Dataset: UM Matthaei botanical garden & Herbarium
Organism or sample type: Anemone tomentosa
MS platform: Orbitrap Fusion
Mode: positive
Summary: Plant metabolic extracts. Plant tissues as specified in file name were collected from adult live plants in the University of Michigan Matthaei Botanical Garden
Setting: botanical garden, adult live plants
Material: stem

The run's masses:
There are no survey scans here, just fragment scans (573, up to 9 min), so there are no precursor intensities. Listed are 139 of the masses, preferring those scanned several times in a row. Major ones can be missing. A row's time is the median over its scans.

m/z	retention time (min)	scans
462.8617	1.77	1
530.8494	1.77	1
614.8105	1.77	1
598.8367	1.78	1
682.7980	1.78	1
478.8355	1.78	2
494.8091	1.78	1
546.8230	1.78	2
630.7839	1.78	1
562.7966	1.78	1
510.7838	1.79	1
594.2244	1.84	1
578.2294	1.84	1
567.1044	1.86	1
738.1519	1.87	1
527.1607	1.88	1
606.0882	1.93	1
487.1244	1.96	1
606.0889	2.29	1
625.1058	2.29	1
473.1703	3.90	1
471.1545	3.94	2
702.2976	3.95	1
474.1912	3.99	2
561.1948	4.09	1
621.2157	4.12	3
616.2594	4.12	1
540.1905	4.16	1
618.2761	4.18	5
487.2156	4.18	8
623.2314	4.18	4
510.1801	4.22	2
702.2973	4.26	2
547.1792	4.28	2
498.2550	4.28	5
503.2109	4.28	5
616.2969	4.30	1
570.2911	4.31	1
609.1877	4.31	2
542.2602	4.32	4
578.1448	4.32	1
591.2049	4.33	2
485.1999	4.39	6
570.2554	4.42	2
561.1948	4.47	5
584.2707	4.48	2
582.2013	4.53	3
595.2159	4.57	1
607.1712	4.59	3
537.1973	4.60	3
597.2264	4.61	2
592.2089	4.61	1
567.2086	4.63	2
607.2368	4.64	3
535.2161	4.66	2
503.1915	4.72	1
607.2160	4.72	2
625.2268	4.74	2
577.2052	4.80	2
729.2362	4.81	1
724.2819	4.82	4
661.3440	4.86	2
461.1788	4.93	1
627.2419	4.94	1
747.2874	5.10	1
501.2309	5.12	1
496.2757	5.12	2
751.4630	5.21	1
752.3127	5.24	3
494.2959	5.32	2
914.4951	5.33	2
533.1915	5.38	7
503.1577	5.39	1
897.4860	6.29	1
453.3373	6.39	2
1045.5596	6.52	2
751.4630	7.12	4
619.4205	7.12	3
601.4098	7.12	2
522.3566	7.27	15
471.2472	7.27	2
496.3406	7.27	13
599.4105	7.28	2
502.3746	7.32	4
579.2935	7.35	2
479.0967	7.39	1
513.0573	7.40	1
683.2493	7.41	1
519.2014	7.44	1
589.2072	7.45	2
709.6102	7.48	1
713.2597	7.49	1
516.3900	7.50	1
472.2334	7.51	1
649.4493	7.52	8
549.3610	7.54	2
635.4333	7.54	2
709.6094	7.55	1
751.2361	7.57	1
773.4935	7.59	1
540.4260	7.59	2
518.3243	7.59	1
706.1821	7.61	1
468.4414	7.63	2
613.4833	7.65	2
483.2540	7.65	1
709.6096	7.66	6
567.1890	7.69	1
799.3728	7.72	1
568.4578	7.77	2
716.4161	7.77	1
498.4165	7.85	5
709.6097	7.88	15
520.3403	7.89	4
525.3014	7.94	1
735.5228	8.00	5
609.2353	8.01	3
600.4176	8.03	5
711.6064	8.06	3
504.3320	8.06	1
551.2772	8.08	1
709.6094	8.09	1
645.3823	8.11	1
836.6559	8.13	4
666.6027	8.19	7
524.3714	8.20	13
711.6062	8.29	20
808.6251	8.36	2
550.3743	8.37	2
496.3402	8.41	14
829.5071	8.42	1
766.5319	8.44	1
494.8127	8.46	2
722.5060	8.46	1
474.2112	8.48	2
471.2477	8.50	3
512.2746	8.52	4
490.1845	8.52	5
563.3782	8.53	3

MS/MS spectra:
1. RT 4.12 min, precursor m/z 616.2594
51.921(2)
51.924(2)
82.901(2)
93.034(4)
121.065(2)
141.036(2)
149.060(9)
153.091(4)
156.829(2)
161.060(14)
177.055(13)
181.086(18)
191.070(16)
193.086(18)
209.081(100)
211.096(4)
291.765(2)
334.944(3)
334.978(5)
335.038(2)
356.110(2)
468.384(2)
Tentatively COc1cc(C=CCO)cc(OC)c1OC(CO)C(O)c1cc(OC)c(OC2OC(CO)C(O)C(O)C2O)c(OC)c1 or a related isomer (C28H38O14, [M+NH4]+). Estimated probability 0.52.
Peak formulas, by exact mass: m/z 149.060 C9H9O2+; m/z 161.060 C10H9O2+; m/z 177.055 C10H9O3+; m/z 181.086 C10H13O3+; m/z 191.070 C11H11O3+; m/z 193.086 C11H13O3+; m/z 209.081 C11H13O4+; m/z 211.096 C11H15O4+
Candidates for C28H38O14 [M+NH4]+, with the chance of each: COc1cc(C=CCO)cc(OC)c1OC(CO)C(O)c1cc(OC)c(OC2OC(CO)C(O)C(O)C2O)c(OC)c1 0.11; COc1cc(C(O)C(COC2OC(CO)C(O)C(O)C2O)Oc2c(OC)cc(C=CCO)cc2OC)cc(OC)c1O 0.09; COc1cc(C(O)C(CO)Oc2c(OC)cc(C=CCOC3OC(CO)C(O)C(O)C3O)cc2OC)cc(OC)c1O 0.04; COc1cc(C(O)C(COC2C(O)OC(CO)C(O)C2O)Oc2c(OC)cc(C=CCO)cc2OC)cc(OC)c1O 0.03; not listed 0.73

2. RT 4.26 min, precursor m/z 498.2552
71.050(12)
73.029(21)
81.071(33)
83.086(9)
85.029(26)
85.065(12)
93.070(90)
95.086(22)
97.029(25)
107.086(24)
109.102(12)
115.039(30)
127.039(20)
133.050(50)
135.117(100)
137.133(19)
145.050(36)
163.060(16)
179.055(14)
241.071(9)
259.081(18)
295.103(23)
Likely formula C21H36O12 ([M+NH4]+, ion C21H40NO12+). Estimated probability 0.99.
Peak formulas, by exact mass: m/z 71.050 C4H7O+; m/z 73.029 C3H5O2+; m/z 81.071 C6H9+; m/z 83.086 C6H11+; m/z 85.029 C4H5O2+; m/z 85.065 C5H9O+; m/z 93.070 C7H9+; m/z 95.086 C7H11+; m/z 97.029 C5H5O2+; m/z 107.086 C8H11+; m/z 109.102 C8H13+; m/z 115.039 C5H7O3+; m/z 127.039 C6H7O3+; m/z 133.050 C5H9O4+; m/z 135.117 C10H15+; m/z 137.133 C10H17+; m/z 145.050 C6H9O4+; m/z 163.060 C6H11O5+; m/z 179.055 C6H11O6+; m/z 241.071 C11H13O6+; m/z 259.081 C11H15O7+; m/z 295.103 C11H19O9+

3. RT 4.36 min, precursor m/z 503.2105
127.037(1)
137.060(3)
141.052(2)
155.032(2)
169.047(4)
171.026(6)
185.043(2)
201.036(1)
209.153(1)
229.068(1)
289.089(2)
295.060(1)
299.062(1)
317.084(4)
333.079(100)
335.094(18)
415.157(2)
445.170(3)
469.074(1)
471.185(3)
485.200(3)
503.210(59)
Appears at about the same time as scan 2, and the two masses fit one molecule, C21H36O12, as [M+NH4]+ there and [M+Na]+ here. So this ion is probably C21H36NaO12+.
Peak formulas, by exact mass: m/z 171.026 C5H8NaO5+; m/z 333.079 C11H18NaO10+; m/z 335.094 C11H20NaO10+; m/z 503.210 C21H36NaO12+ (precursor)

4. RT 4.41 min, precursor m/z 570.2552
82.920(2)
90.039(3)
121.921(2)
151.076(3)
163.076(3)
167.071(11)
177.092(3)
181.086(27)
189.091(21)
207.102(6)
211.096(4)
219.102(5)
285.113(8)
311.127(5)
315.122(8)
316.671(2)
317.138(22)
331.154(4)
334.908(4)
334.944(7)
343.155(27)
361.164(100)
Tentatively COc1cc(C2Oc3c(OC)cc(CCCO)cc3C2COC2OC(CO)C(O)C(O)C2O)cc(OC)c1O or a related isomer (C27H36O12, [M+NH4]+). Estimated probability 0.52. Likely class: 2-arylbenzofuran flavonoids.
Peak formulas, by exact mass: m/z 167.071 C9H11O3+; m/z 181.086 C10H13O3+; m/z 189.091 C12H13O2+; m/z 207.102 C12H15O3+; m/z 211.096 C11H15O4+; m/z 219.102 C13H15O3+; m/z 285.113 C17H17O4+; m/z 311.127 C19H19O4+; m/z 315.122 C18H19O5+; m/z 317.138 C18H21O5+; m/z 331.154 C19H23O5+; m/z 343.155 C20H23O5+; m/z 361.164 C20H25O6+

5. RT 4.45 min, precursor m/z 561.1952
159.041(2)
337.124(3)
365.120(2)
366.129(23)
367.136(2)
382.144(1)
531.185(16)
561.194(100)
Likely formula C26H34O12 ([M+Na]+, ion C26H34NaO12+). Estimated probability 0.94.
Peak formulas, by exact mass: m/z 159.041 C8H8NaO2+; m/z 365.120 C16H22NaO8+; m/z 366.129 C16H23NaO8+•; m/z 367.136 C16H24NaO8+; m/z 531.185 C25H32NaO11+ (loss of CH2O); m/z 561.194 C26H34NaO12+ (precursor)
Candidates for C26H34O12 [M+Na]+, with the chance of each: COc1cc(C(=O)C(CO)Oc2ccc(CCCOC3OC(CO)C(O)C(O)C3O)cc2OC)ccc1O (in silico) 0.14; not listed 0.86

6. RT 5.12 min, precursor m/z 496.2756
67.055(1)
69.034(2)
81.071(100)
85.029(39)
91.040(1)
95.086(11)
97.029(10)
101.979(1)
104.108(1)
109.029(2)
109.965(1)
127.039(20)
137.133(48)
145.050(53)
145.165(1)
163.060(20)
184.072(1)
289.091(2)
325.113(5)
Tentatively Jasminoside N, CC(C)=CCCC(C)=CCOC1OC(COC2OC(CO)C(O)C(O)C2O)C(O)C(O)C1O or a related isomer (C22H38O11, [M+NH4]+). Estimated probability 0.51.
Peak formulas, by exact mass: m/z 81.071 C6H9+; m/z 85.029 C4H5O2+; m/z 95.086 C7H11+; m/z 97.029 C5H5O2+; m/z 127.039 C6H7O3+; m/z 137.133 C10H17+; m/z 145.050 C6H9O4+; m/z 163.060 C6H11O5+; m/z 325.113 C12H21O10+
Candidates for C22H38O11 [M+NH4]+, with the chance of each: Jasminoside N, CC(C)=CCCC(C)=CCOC1OC(COC2OC(CO)C(O)C(O)C2O)C(O)C(O)C1O 0.12; C=CC(C)(CCC=C(C)C)OC1OC(CO)C(OC2OC(CO)C(O)C(O)C2O)C(O)C1O 0.09; CC(C)=CCCC(C)=CCOC1OC(CO)C(OC2OC(CO)C(O)C(O)C2O)C(O)C1O 0.06; C=CC(C)(CCC=C(C)C)OC1OC(COC2OC(CO)C(O)C(O)C2O)C(O)C(O)C1O (in silico) 0.03; not listed 0.70

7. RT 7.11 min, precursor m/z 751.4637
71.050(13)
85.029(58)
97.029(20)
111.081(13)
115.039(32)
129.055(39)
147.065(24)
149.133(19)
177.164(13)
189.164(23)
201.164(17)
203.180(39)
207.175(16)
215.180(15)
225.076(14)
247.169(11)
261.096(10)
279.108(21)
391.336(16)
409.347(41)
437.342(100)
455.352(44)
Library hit: alpha-Hederin; C41H66O12; [M+H]+; OC1C(OC2C(OC3CCC4(C)C(CCC5(C)C4CC=C4C6CC(C)(C)CCC6(C(=O)O)CCC45C)C3(C)CO)OCC(O)C2O)OC(C)C(O)C1O. Isomers are not excluded.
Peak formulas, by exact mass: m/z 71.050 C4H7O+; m/z 85.029 C4H5O2+; m/z 97.029 C5H5O2+; m/z 111.081 C7H11O+; m/z 115.039 C5H7O3+; m/z 129.055 C6H9O3+; m/z 147.065 C6H11O4+; m/z 149.133 C11H17+; m/z 177.164 C13H21+; m/z 189.164 C14H21+; m/z 201.164 C15H21+; m/z 203.180 C15H23+; m/z 207.175 C14H23O+; m/z 215.180 C16H23+; m/z 225.076 C11H13O5+; m/z 247.169 C16H23O2+; m/z 279.108 C11H19O8+; m/z 409.347 C29H45O+; m/z 437.342 C30H45O2+; m/z 455.352 C30H47O3+

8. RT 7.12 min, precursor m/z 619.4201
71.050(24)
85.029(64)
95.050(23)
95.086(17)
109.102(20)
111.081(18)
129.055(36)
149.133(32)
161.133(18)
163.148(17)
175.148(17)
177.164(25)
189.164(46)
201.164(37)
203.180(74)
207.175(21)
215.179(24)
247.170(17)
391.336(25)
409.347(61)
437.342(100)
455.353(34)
Tentatively CC1OC(OC2CCC3(C)C(CCC4(C)C3CC=C3C5CC(C)(C)CCC5(C(=O)O)CCC34C)C2(C)CO)C(O)C(O)C1O or a related isomer (C36H58O8, [M+H]+). Estimated probability 0.51.
Peak formulas, by exact mass: m/z 71.050 C4H7O+; m/z 85.029 C4H5O2+; m/z 95.050 C6H7O+; m/z 95.086 C7H11+; m/z 109.102 C8H13+; m/z 111.081 C7H11O+; m/z 129.055 C6H9O3+; m/z 149.133 C11H17+; m/z 161.133 C12H17+; m/z 163.148 C12H19+; m/z 175.148 C13H19+; m/z 177.164 C13H21+; m/z 189.164 C14H21+; m/z 201.164 C15H21+; m/z 203.180 C15H23+; m/z 207.175 C14H23O+; m/z 215.179 C16H23+; m/z 247.170 C16H23O2+; m/z 391.336 C29H43+; m/z 409.347 C29H45O+; m/z 437.342 C30H45O2+; m/z 455.353 C30H47O3+
Candidates for C36H58O8 [M+H]+, with the chance of each: CC1OC(OC2CCC3(C)C(CCC4(C)C3CC=C3C5CC(C)(C)CCC5(C(=O)O)CCC34C)C2(C)CO)C(O)C(O)C1O 0.08; CC1OC(OC(=O)C23CCC(C)(C)CC2C2=CCC4C5(C)CCC(O)C(C)(CO)C5CCC4(C)C2(C)CC3)C(O)C(O)C1O (in silico) 0.06; CC(O)C(O)C(O)C(O)C1OCC2(C)C(CCC3(C)C2CCC2(C)C3CC=C3C4CC(C)(C)CCC4(C(=O)O)CCC32C)O1 0.05; not listed 0.81

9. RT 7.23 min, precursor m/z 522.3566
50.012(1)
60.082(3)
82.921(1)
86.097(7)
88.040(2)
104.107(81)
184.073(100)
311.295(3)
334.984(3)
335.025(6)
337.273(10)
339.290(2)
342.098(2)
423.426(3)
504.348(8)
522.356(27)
Level 3: LPC 18:1 | C26H52NO7P | [M+H]+.
Peak formulas, by exact mass: m/z 86.097 C5H12N+; m/z 104.107 C5H14NO+; m/z 184.073 C5H15NO4P+; m/z 337.273 C21H37O3+; m/z 522.356 C26H53NO7P+ (precursor)

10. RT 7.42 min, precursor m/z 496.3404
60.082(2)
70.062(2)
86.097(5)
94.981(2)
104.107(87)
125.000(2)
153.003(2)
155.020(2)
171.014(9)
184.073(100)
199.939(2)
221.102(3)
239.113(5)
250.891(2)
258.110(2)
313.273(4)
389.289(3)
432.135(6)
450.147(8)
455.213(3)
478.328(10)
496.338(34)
Fragments are those of a lysophosphatidylcholine. Mass fits LPC 16:0, C24H50NO7P, as [M+H]+.
Peak formulas, by exact mass: m/z 86.097 C5H12N+; m/z 104.107 C5H14NO+; m/z 184.073 C5H15NO4P+; m/z 313.273 C19H37O3+; m/z 478.328 C24H49NO6P+ (loss of H2O); m/z 496.338 C24H51NO7P+ (precursor)

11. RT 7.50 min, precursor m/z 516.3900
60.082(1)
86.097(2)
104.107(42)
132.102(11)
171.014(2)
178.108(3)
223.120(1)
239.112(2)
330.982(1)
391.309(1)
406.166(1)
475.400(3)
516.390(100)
Tentatively LDGCC 18:1, CCCCCCCCC=CCCCCCCCC(=O)OCC(O)COC(OCC[N+](C)(C)C)C(=O)[O-] or a related isomer (C28H53NO7, [M+H]+). A better scan would help confirm this. Estimated probability 0.59.
Peak formulas, by exact mass: m/z 86.097 C5H12N+; m/z 104.107 C5H14NO+; m/z 132.102 C6H14NO2+; m/z 178.108 C7H16NO4+; m/z 516.390 C28H54NO7+ (precursor)

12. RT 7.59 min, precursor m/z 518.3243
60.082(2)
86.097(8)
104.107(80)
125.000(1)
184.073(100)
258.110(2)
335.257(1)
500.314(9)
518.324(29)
[M+H]+ of LPC 18:3, C26H48NO7P (rule-based lipid annotation).
Peak formulas, by exact mass: m/z 86.097 C5H12N+; m/z 104.107 C5H14NO+; m/z 184.073 C5H15NO4P+; m/z 500.314 C26H47NO6P+ (loss of H2O); m/z 518.324 C26H49NO7P+ (precursor)

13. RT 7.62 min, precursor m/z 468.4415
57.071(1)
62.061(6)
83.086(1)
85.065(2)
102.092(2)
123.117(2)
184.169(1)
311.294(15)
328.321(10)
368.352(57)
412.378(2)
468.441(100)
[M+H]+ of C29H57NO3; probably CCCCCCCCCCCCCCCCCC(=O)OCCN1C(C)(C)CC(O)CC1(C)C or a near isomer. Estimated probability 0.71. Likely class: Fatty Acyls.
Peak formulas, by exact mass: m/z 62.061 C2H8NO+; m/z 123.117 C9H15+; m/z 311.294 C20H39O2+; m/z 328.321 C20H42NO2+; m/z 368.352 C23H46NO2+; m/z 468.441 C29H58NO3+ (precursor)

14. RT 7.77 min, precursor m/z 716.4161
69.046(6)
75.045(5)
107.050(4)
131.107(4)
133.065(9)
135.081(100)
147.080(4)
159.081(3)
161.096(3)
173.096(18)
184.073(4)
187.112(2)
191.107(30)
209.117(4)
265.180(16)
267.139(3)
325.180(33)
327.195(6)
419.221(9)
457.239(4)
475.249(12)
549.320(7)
Tentatively CCCCOCC(O)COc1ccc(C(C)(C)c2ccc(OCC(O)COc3ccc(C(C)(C)c4ccc(OCC5CO5)cc4)cc3)cc2)cc1 or a related isomer (C43H54O8, [M+NH4]+). Estimated probability 0.51. Likely class: Benzene and substituted derivatives.
Peak formulas, by exact mass: m/z 75.045 C3H7O2+; m/z 107.050 C7H7O+; m/z 131.107 C7H15O2+; m/z 133.065 C9H9O+; m/z 135.081 C9H11O+; m/z 173.096 C12H13O+; m/z 191.107 C12H15O2+; m/z 265.180 C16H25O3+; m/z 325.180 C21H25O3+; m/z 327.195 C21H27O3+; m/z 419.221 C27H31O4+; m/z 457.239 C30H33O4+; m/z 475.249 C30H35O5+; m/z 549.320 C34H45O6+
Candidates for C43H54O8 [M+NH4]+, with the chance of each: CCCCOCC(O)COc1ccc(C(C)(C)c2ccc(OCC(O)COc3ccc(C(C)(C)c4ccc(OCC5CO5)cc4)cc3)cc2)cc1 0.37; CC(C)COCC(O)COc1ccc(C(C)(C)c2ccc(OCC(O)COc3ccc(C(C)(C)c4ccc(OCC5CO5)cc4)cc3)cc2)cc1 0.15; not listed 0.48

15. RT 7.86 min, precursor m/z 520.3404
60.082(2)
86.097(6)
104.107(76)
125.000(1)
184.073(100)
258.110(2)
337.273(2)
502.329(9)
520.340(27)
Level 3: LPC 18:2 | C26H50NO7P | [M+H]+.
Peak formulas, by exact mass: m/z 86.097 C5H12N+; m/z 104.107 C5H14NO+; m/z 184.073 C5H15NO4P+; m/z 502.329 C26H49NO6P+ (loss of H2O); m/z 520.340 C26H51NO7P+ (precursor)

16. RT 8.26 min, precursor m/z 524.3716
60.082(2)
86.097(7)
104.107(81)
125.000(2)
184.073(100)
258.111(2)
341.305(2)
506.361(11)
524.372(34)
Level 3: LPC 18:0 | C26H54NO7P | [M+H]+.
Peak formulas, by exact mass: m/z 86.097 C5H12N+; m/z 104.107 C5H14NO+; m/z 184.073 C5H15NO4P+; m/z 506.361 C26H53NO6P+ (loss of H2O); m/z 524.372 C26H55NO7P+ (precursor)

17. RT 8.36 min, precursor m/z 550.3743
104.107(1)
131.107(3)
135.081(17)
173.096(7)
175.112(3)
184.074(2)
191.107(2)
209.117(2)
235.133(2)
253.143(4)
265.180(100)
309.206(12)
[M+NH4]+ of C31H48O7; best candidate, uncertain: CCCCOCCOCC(O)COc1ccc(C(C)(C)c2ccc(OCC(O)COCCCC)cc2)cc1. Estimated probability 0.65.
Peak formulas, by exact mass: m/z 135.081 C9H11O+; m/z 173.096 C12H13O+; m/z 265.180 C16H25O3+; m/z 309.206 C18H29O4+
Candidates for C31H48O7 [M+NH4]+, with the chance of each: CCCCOCCOCC(O)COc1ccc(C(C)(C)c2ccc(OCC(O)COCCCC)cc2)cc1 0.65; CC(C)COCCOCC(O)COc1ccc(C(C)(C)c2ccc(OCC(O)COCC(C)C)cc2)cc1 (in silico) 0.03; not listed 0.32

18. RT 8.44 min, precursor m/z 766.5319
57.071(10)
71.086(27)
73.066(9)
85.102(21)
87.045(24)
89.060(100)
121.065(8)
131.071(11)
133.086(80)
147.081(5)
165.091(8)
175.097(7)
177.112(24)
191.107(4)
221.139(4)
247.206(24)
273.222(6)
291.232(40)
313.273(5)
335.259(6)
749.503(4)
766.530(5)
Tentatively CCCCCCCCCc1ccc(OCCOCCOCCOCCOCCOCCOCCOCCOCCOCCOCCOCCO)cc1 or a related isomer (C39H72O13, [M+NH4]+). Estimated probability 0.52.
Peak formulas, by exact mass: m/z 57.071 C4H9+; m/z 71.086 C5H11+; m/z 73.066 C4H9O+; m/z 85.102 C6H13+; m/z 87.045 C4H7O2+; m/z 89.060 C4H9O2+; m/z 121.065 C8H9O+; m/z 131.071 C6H11O3+; m/z 133.086 C6H13O3+; m/z 147.081 C10H11O+; m/z 165.091 C10H13O2+; m/z 175.097 C8H15O4+; m/z 177.112 C8H17O4+; m/z 191.107 C12H15O2+; m/z 221.139 C10H21O5+; m/z 247.206 C17H27O+; m/z 273.222 C19H29O+; m/z 291.232 C19H31O2+; m/z 313.273 C19H37O3+; m/z 335.259 C21H35O3+; m/z 766.530 C39H76NO13+ (precursor)
Candidates for C39H72O13 [M+NH4]+, with the chance of each: CCCCCCCCCc1ccc(OCCOCCOCCOCCOCCOCCOCCOCCOCCOCCOCCOCCO)cc1 0.33; CCCCCCC(C)(C)c1ccc(OCCOCCOCCOCCOCCOCCOCCOCCOCCOCCOCCOCCO)cc1 0.04; not listed 0.63

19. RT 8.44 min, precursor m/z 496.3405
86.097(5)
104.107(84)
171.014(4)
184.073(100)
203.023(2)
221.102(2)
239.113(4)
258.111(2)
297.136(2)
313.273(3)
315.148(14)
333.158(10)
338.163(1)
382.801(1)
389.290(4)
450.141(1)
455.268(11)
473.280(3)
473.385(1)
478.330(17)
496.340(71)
lysophosphatidylcholine; LPC 16:0; C24H50NO7P; [M+H]+.
Peak formulas, by exact mass: m/z 86.097 C5H12N+; m/z 104.107 C5H14NO+; m/z 184.073 C5H15NO4P+; m/z 478.330 C24H49NO6P+ (loss of H2O); m/z 496.340 C24H51NO7P+ (precursor)

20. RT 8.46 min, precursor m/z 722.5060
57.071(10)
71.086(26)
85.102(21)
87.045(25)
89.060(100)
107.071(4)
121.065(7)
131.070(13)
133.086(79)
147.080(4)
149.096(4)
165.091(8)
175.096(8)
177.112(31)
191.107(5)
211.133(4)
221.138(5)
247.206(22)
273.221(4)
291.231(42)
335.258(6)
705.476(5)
Tentatively CCCCCCCCCc1ccc(OCCOCCOCCOCCOCCOCCOCCOCCOCCOCCOCCO)cc1 or a related isomer (C37H68O12, [M+NH4]+). Estimated probability 0.52.
Peak formulas, by exact mass: m/z 57.071 C4H9+; m/z 71.086 C5H11+; m/z 85.102 C6H13+; m/z 87.045 C4H7O2+; m/z 89.060 C4H9O2+; m/z 121.065 C8H9O+; m/z 131.070 C6H11O3+; m/z 133.086 C6H13O3+; m/z 147.080 C10H11O+; m/z 165.091 C10H13O2+; m/z 175.096 C8H15O4+; m/z 177.112 C8H17O4+; m/z 191.107 C12H15O2+; m/z 221.138 C10H21O5+; m/z 247.206 C17H27O+; m/z 273.221 C19H29O+; m/z 291.231 C19H31O2+; m/z 335.258 C21H35O3+; m/z 705.476 C37H69O12+ (loss of NH3)
Candidates for C37H68O12 [M+NH4]+, with the chance of each: CCCCCCCCCc1ccc(OCCOCCOCCOCCOCCOCCOCCOCCOCCOCCOCCO)cc1 0.37; CCCCCCC(C)(C)c1ccc(OCCOCCOCCOCCOCCOCCOCCOCCOCCOCCOCCO)cc1 0.11; CCC(C)CCC(CC)c1ccc(OCCOCCOCCOCCOCCOCCOCCOCCOCCOCCOCCO)cc1 0.06; not listed 0.46

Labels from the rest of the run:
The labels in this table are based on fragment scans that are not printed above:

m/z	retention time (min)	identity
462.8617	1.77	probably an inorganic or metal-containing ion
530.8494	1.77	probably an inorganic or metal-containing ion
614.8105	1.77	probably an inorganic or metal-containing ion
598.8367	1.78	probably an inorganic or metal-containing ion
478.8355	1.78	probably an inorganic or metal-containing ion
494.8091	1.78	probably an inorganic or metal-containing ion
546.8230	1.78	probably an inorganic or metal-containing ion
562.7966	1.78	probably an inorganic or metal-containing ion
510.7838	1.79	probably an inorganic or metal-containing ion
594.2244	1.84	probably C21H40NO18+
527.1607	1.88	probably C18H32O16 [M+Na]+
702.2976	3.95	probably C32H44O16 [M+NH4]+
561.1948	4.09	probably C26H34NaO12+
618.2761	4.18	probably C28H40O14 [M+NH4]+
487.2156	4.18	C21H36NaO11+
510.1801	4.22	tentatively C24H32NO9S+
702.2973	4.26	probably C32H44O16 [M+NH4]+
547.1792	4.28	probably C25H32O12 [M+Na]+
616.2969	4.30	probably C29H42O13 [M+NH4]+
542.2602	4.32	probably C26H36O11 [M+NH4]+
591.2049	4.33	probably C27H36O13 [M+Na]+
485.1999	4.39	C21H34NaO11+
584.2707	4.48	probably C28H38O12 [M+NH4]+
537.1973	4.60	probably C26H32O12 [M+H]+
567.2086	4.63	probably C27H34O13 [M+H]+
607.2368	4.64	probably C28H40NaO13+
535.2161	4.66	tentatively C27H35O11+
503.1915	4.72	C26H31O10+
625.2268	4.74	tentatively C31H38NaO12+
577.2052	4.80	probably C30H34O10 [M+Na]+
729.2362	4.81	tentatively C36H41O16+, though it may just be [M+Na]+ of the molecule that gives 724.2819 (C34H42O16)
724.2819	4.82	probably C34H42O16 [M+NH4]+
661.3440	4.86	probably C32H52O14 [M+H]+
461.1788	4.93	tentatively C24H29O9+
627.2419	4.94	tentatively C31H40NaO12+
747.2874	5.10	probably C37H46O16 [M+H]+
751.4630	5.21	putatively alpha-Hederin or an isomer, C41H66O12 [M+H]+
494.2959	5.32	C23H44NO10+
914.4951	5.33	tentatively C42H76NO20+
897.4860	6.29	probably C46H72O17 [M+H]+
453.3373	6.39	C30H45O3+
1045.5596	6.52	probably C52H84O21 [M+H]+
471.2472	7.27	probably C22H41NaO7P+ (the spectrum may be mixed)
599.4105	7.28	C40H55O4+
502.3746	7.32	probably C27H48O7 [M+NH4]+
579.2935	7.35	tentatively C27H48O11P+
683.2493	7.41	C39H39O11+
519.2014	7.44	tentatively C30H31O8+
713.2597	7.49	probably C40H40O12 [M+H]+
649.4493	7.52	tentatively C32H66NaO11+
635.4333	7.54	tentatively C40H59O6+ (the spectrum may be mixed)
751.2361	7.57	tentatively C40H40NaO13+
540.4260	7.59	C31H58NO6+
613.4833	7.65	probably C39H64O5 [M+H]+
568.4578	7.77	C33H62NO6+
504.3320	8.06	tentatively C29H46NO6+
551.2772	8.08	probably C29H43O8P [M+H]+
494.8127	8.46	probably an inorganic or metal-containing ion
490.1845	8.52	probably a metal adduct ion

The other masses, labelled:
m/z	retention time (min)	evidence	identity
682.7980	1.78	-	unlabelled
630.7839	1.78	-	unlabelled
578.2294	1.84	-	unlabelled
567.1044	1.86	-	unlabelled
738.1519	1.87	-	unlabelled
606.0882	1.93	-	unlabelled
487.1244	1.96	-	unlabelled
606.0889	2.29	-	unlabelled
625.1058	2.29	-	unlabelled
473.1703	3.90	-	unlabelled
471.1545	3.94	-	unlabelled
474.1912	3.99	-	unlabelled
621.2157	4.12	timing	probably [M+Na]+ of the molecule that gives 616.2594 (C28H38O14)
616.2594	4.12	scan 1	tentatively COc1cc(C=CCO)cc(OC)c1OC(CO)C(O)c1cc(OC)c(OC2OC(CO)C(O)C(O)C2O)c(OC)c1 or an isomer, C28H38O14 [M+NH4]+
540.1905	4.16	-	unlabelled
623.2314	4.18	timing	probably [M+Na]+ of the molecule that gives 618.2761 (C28H40O14)
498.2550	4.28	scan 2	probably C21H36O12 [M+NH4]+
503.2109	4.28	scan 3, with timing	probably [M+Na]+ of the molecule that gives 498.2550 (C21H36O12)
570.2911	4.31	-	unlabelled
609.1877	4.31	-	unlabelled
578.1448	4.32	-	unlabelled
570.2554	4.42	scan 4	tentatively COc1cc(C2Oc3c(OC)cc(CCCO)cc3C2COC2OC(CO)C(O)C(O)C2O)cc(OC)c1O or an isomer, C27H36O12 [M+NH4]+
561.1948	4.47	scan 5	probably C26H34O12 [M+Na]+
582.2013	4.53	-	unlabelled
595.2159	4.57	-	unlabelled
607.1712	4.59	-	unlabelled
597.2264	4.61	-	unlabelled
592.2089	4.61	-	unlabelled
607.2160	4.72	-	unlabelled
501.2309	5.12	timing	probably [M+Na]+ of the molecule that gives 496.2757 (tentatively Jasminoside N or an isomer)
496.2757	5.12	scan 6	tentatively Jasminoside N or an isomer, C22H38O11 [M+NH4]+
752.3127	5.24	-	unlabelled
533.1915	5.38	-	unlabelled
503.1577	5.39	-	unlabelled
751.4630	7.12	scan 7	putatively alpha-Hederin or an isomer, C41H66O12 [M+H]+
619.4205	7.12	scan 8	tentatively CC1OC(OC2CCC3(C)C(CCC4(C)C3CC=C3C5CC(C)(C)CCC5(C(=O)O)CCC34C)C2(C)CO)C(O)C(O)C1O or an isomer, C36H58O8 [M+H]+
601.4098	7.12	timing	probably [M+H-H2O]+ of the molecule that gives 619.4205 (C36H58O8)
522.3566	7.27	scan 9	LPC 18:1, C26H52NO7P [M+H]+
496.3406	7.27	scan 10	LPC 16:0, C24H50NO7P [M+H]+
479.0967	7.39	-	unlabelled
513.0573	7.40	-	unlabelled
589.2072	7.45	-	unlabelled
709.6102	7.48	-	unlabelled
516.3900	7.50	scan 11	tentatively LDGCC 18:1 or an isomer, C28H53NO7 [M+H]+
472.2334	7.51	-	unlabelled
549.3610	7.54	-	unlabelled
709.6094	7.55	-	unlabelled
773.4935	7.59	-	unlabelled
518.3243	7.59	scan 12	LPC 18:3, C26H48NO7P [M+H]+
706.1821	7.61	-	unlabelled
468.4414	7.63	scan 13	likely CCCCCCCCCCCCCCCCCC(=O)OCCN1C(C)(C)CC(O)CC1(C)C or an isomer, C29H57NO3 [M+H]+, usually a lab contaminant
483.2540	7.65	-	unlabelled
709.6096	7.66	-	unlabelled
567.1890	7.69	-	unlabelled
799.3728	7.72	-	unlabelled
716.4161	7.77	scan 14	tentatively CCCCOCC(O)COc1ccc(C(C)(C)c2ccc(OCC(O)COc3ccc(C(C)(C)c4ccc(OCC5CO5)cc4)cc3)cc2)cc1 or an isomer, C43H54O8 [M+NH4]+
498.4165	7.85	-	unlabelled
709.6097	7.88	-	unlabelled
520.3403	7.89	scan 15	LPC 18:2, C26H50NO7P [M+H]+
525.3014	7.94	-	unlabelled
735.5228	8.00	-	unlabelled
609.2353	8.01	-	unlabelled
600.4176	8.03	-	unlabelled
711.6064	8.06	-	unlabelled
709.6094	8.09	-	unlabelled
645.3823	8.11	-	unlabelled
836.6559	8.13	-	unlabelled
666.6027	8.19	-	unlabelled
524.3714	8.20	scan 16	LPC 18:0, C26H54NO7P [M+H]+
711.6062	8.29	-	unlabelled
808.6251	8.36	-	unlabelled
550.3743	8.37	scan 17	tentatively CCCCOCCOCC(O)COc1ccc(C(C)(C)c2ccc(OCC(O)COCCCC)cc2)cc1, C31H48O7 [M+NH4]+, usually a lab contaminant
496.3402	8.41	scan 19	LPC 16:0, C24H50NO7P [M+H]+
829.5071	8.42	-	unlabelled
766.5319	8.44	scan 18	tentatively CCCCCCCCCc1ccc(OCCOCCOCCOCCOCCOCCOCCOCCOCCOCCOCCOCCO)cc1 or an isomer, C39H72O13 [M+NH4]+, usually a lab contaminant
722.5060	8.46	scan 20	tentatively CCCCCCCCCc1ccc(OCCOCCOCCOCCOCCOCCOCCOCCOCCOCCOCCO)cc1 or an isomer, C37H68O12 [M+NH4]+, usually a lab contaminant
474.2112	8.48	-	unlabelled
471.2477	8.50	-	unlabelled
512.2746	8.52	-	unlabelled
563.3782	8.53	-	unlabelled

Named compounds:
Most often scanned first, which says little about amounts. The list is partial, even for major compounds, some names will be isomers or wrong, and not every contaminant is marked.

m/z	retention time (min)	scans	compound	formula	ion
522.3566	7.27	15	LPC 18:1	C26H52NO7P	[M+H]+
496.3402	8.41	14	LPC 16:0	C24H50NO7P	[M+H]+
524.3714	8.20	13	LPC 18:0	C26H54NO7P	[M+H]+
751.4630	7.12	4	putatively alpha-Hederin or an isomer	C41H66O12	[M+H]+
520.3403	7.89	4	LPC 18:2	C26H50NO7P	[M+H]+
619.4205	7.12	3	tentatively CC1OC(OC2CCC3(C)C(CCC4(C)C3CC=C3C5CC(C)(C)CCC5(C(=O)O)CCC34C)C2(C)CO)C(O)C(O)C1O or an isomer	C36H58O8	[M+H]+
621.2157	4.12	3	tentatively COc1cc(C=CCO)cc(OC)c1OC(CO)C(O)c1cc(OC)c(OC2OC(CO)C(O)C(O)C2O)c(OC)c1 or an isomer	C28H38O14	probably [M+Na]+
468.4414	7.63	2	likely CCCCCCCCCCCCCCCCCC(=O)OCCN1C(C)(C)CC(O)CC1(C)C or an isomer, usually a lab contaminant	C29H57NO3	[M+H]+
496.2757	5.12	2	tentatively Jasminoside N or an isomer	C22H38O11	[M+NH4]+
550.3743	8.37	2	tentatively CCCCOCCOCC(O)COc1ccc(C(C)(C)c2ccc(OCC(O)COCCCC)cc2)cc1, usually a lab contaminant	C31H48O7	[M+NH4]+
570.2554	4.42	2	tentatively COc1cc(C2Oc3c(OC)cc(CCCO)cc3C2COC2OC(CO)C(O)C(O)C2O)cc(OC)c1O or an isomer	C27H36O12	[M+NH4]+
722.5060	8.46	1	tentatively CCCCCCCCCc1ccc(OCCOCCOCCOCCOCCOCCOCCOCCOCCOCCOCCO)cc1 or an isomer, usually a lab contaminant	C37H68O12	[M+NH4]+
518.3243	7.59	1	LPC 18:3	C26H48NO7P	[M+H]+
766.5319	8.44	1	tentatively CCCCCCCCCc1ccc(OCCOCCOCCOCCOCCOCCOCCOCCOCCOCCOCCOCCO)cc1 or an isomer, usually a lab contaminant	C39H72O13	[M+NH4]+
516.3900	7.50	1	tentatively LDGCC 18:1 or an isomer	C28H53NO7	[M+H]+
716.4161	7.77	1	tentatively CCCCOCC(O)COc1ccc(C(C)(C)c2ccc(OCC(O)COc3ccc(C(C)(C)c4ccc(OCC5CO5)cc4)cc3)cc2)cc1 or an isomer	C43H54O8	[M+NH4]+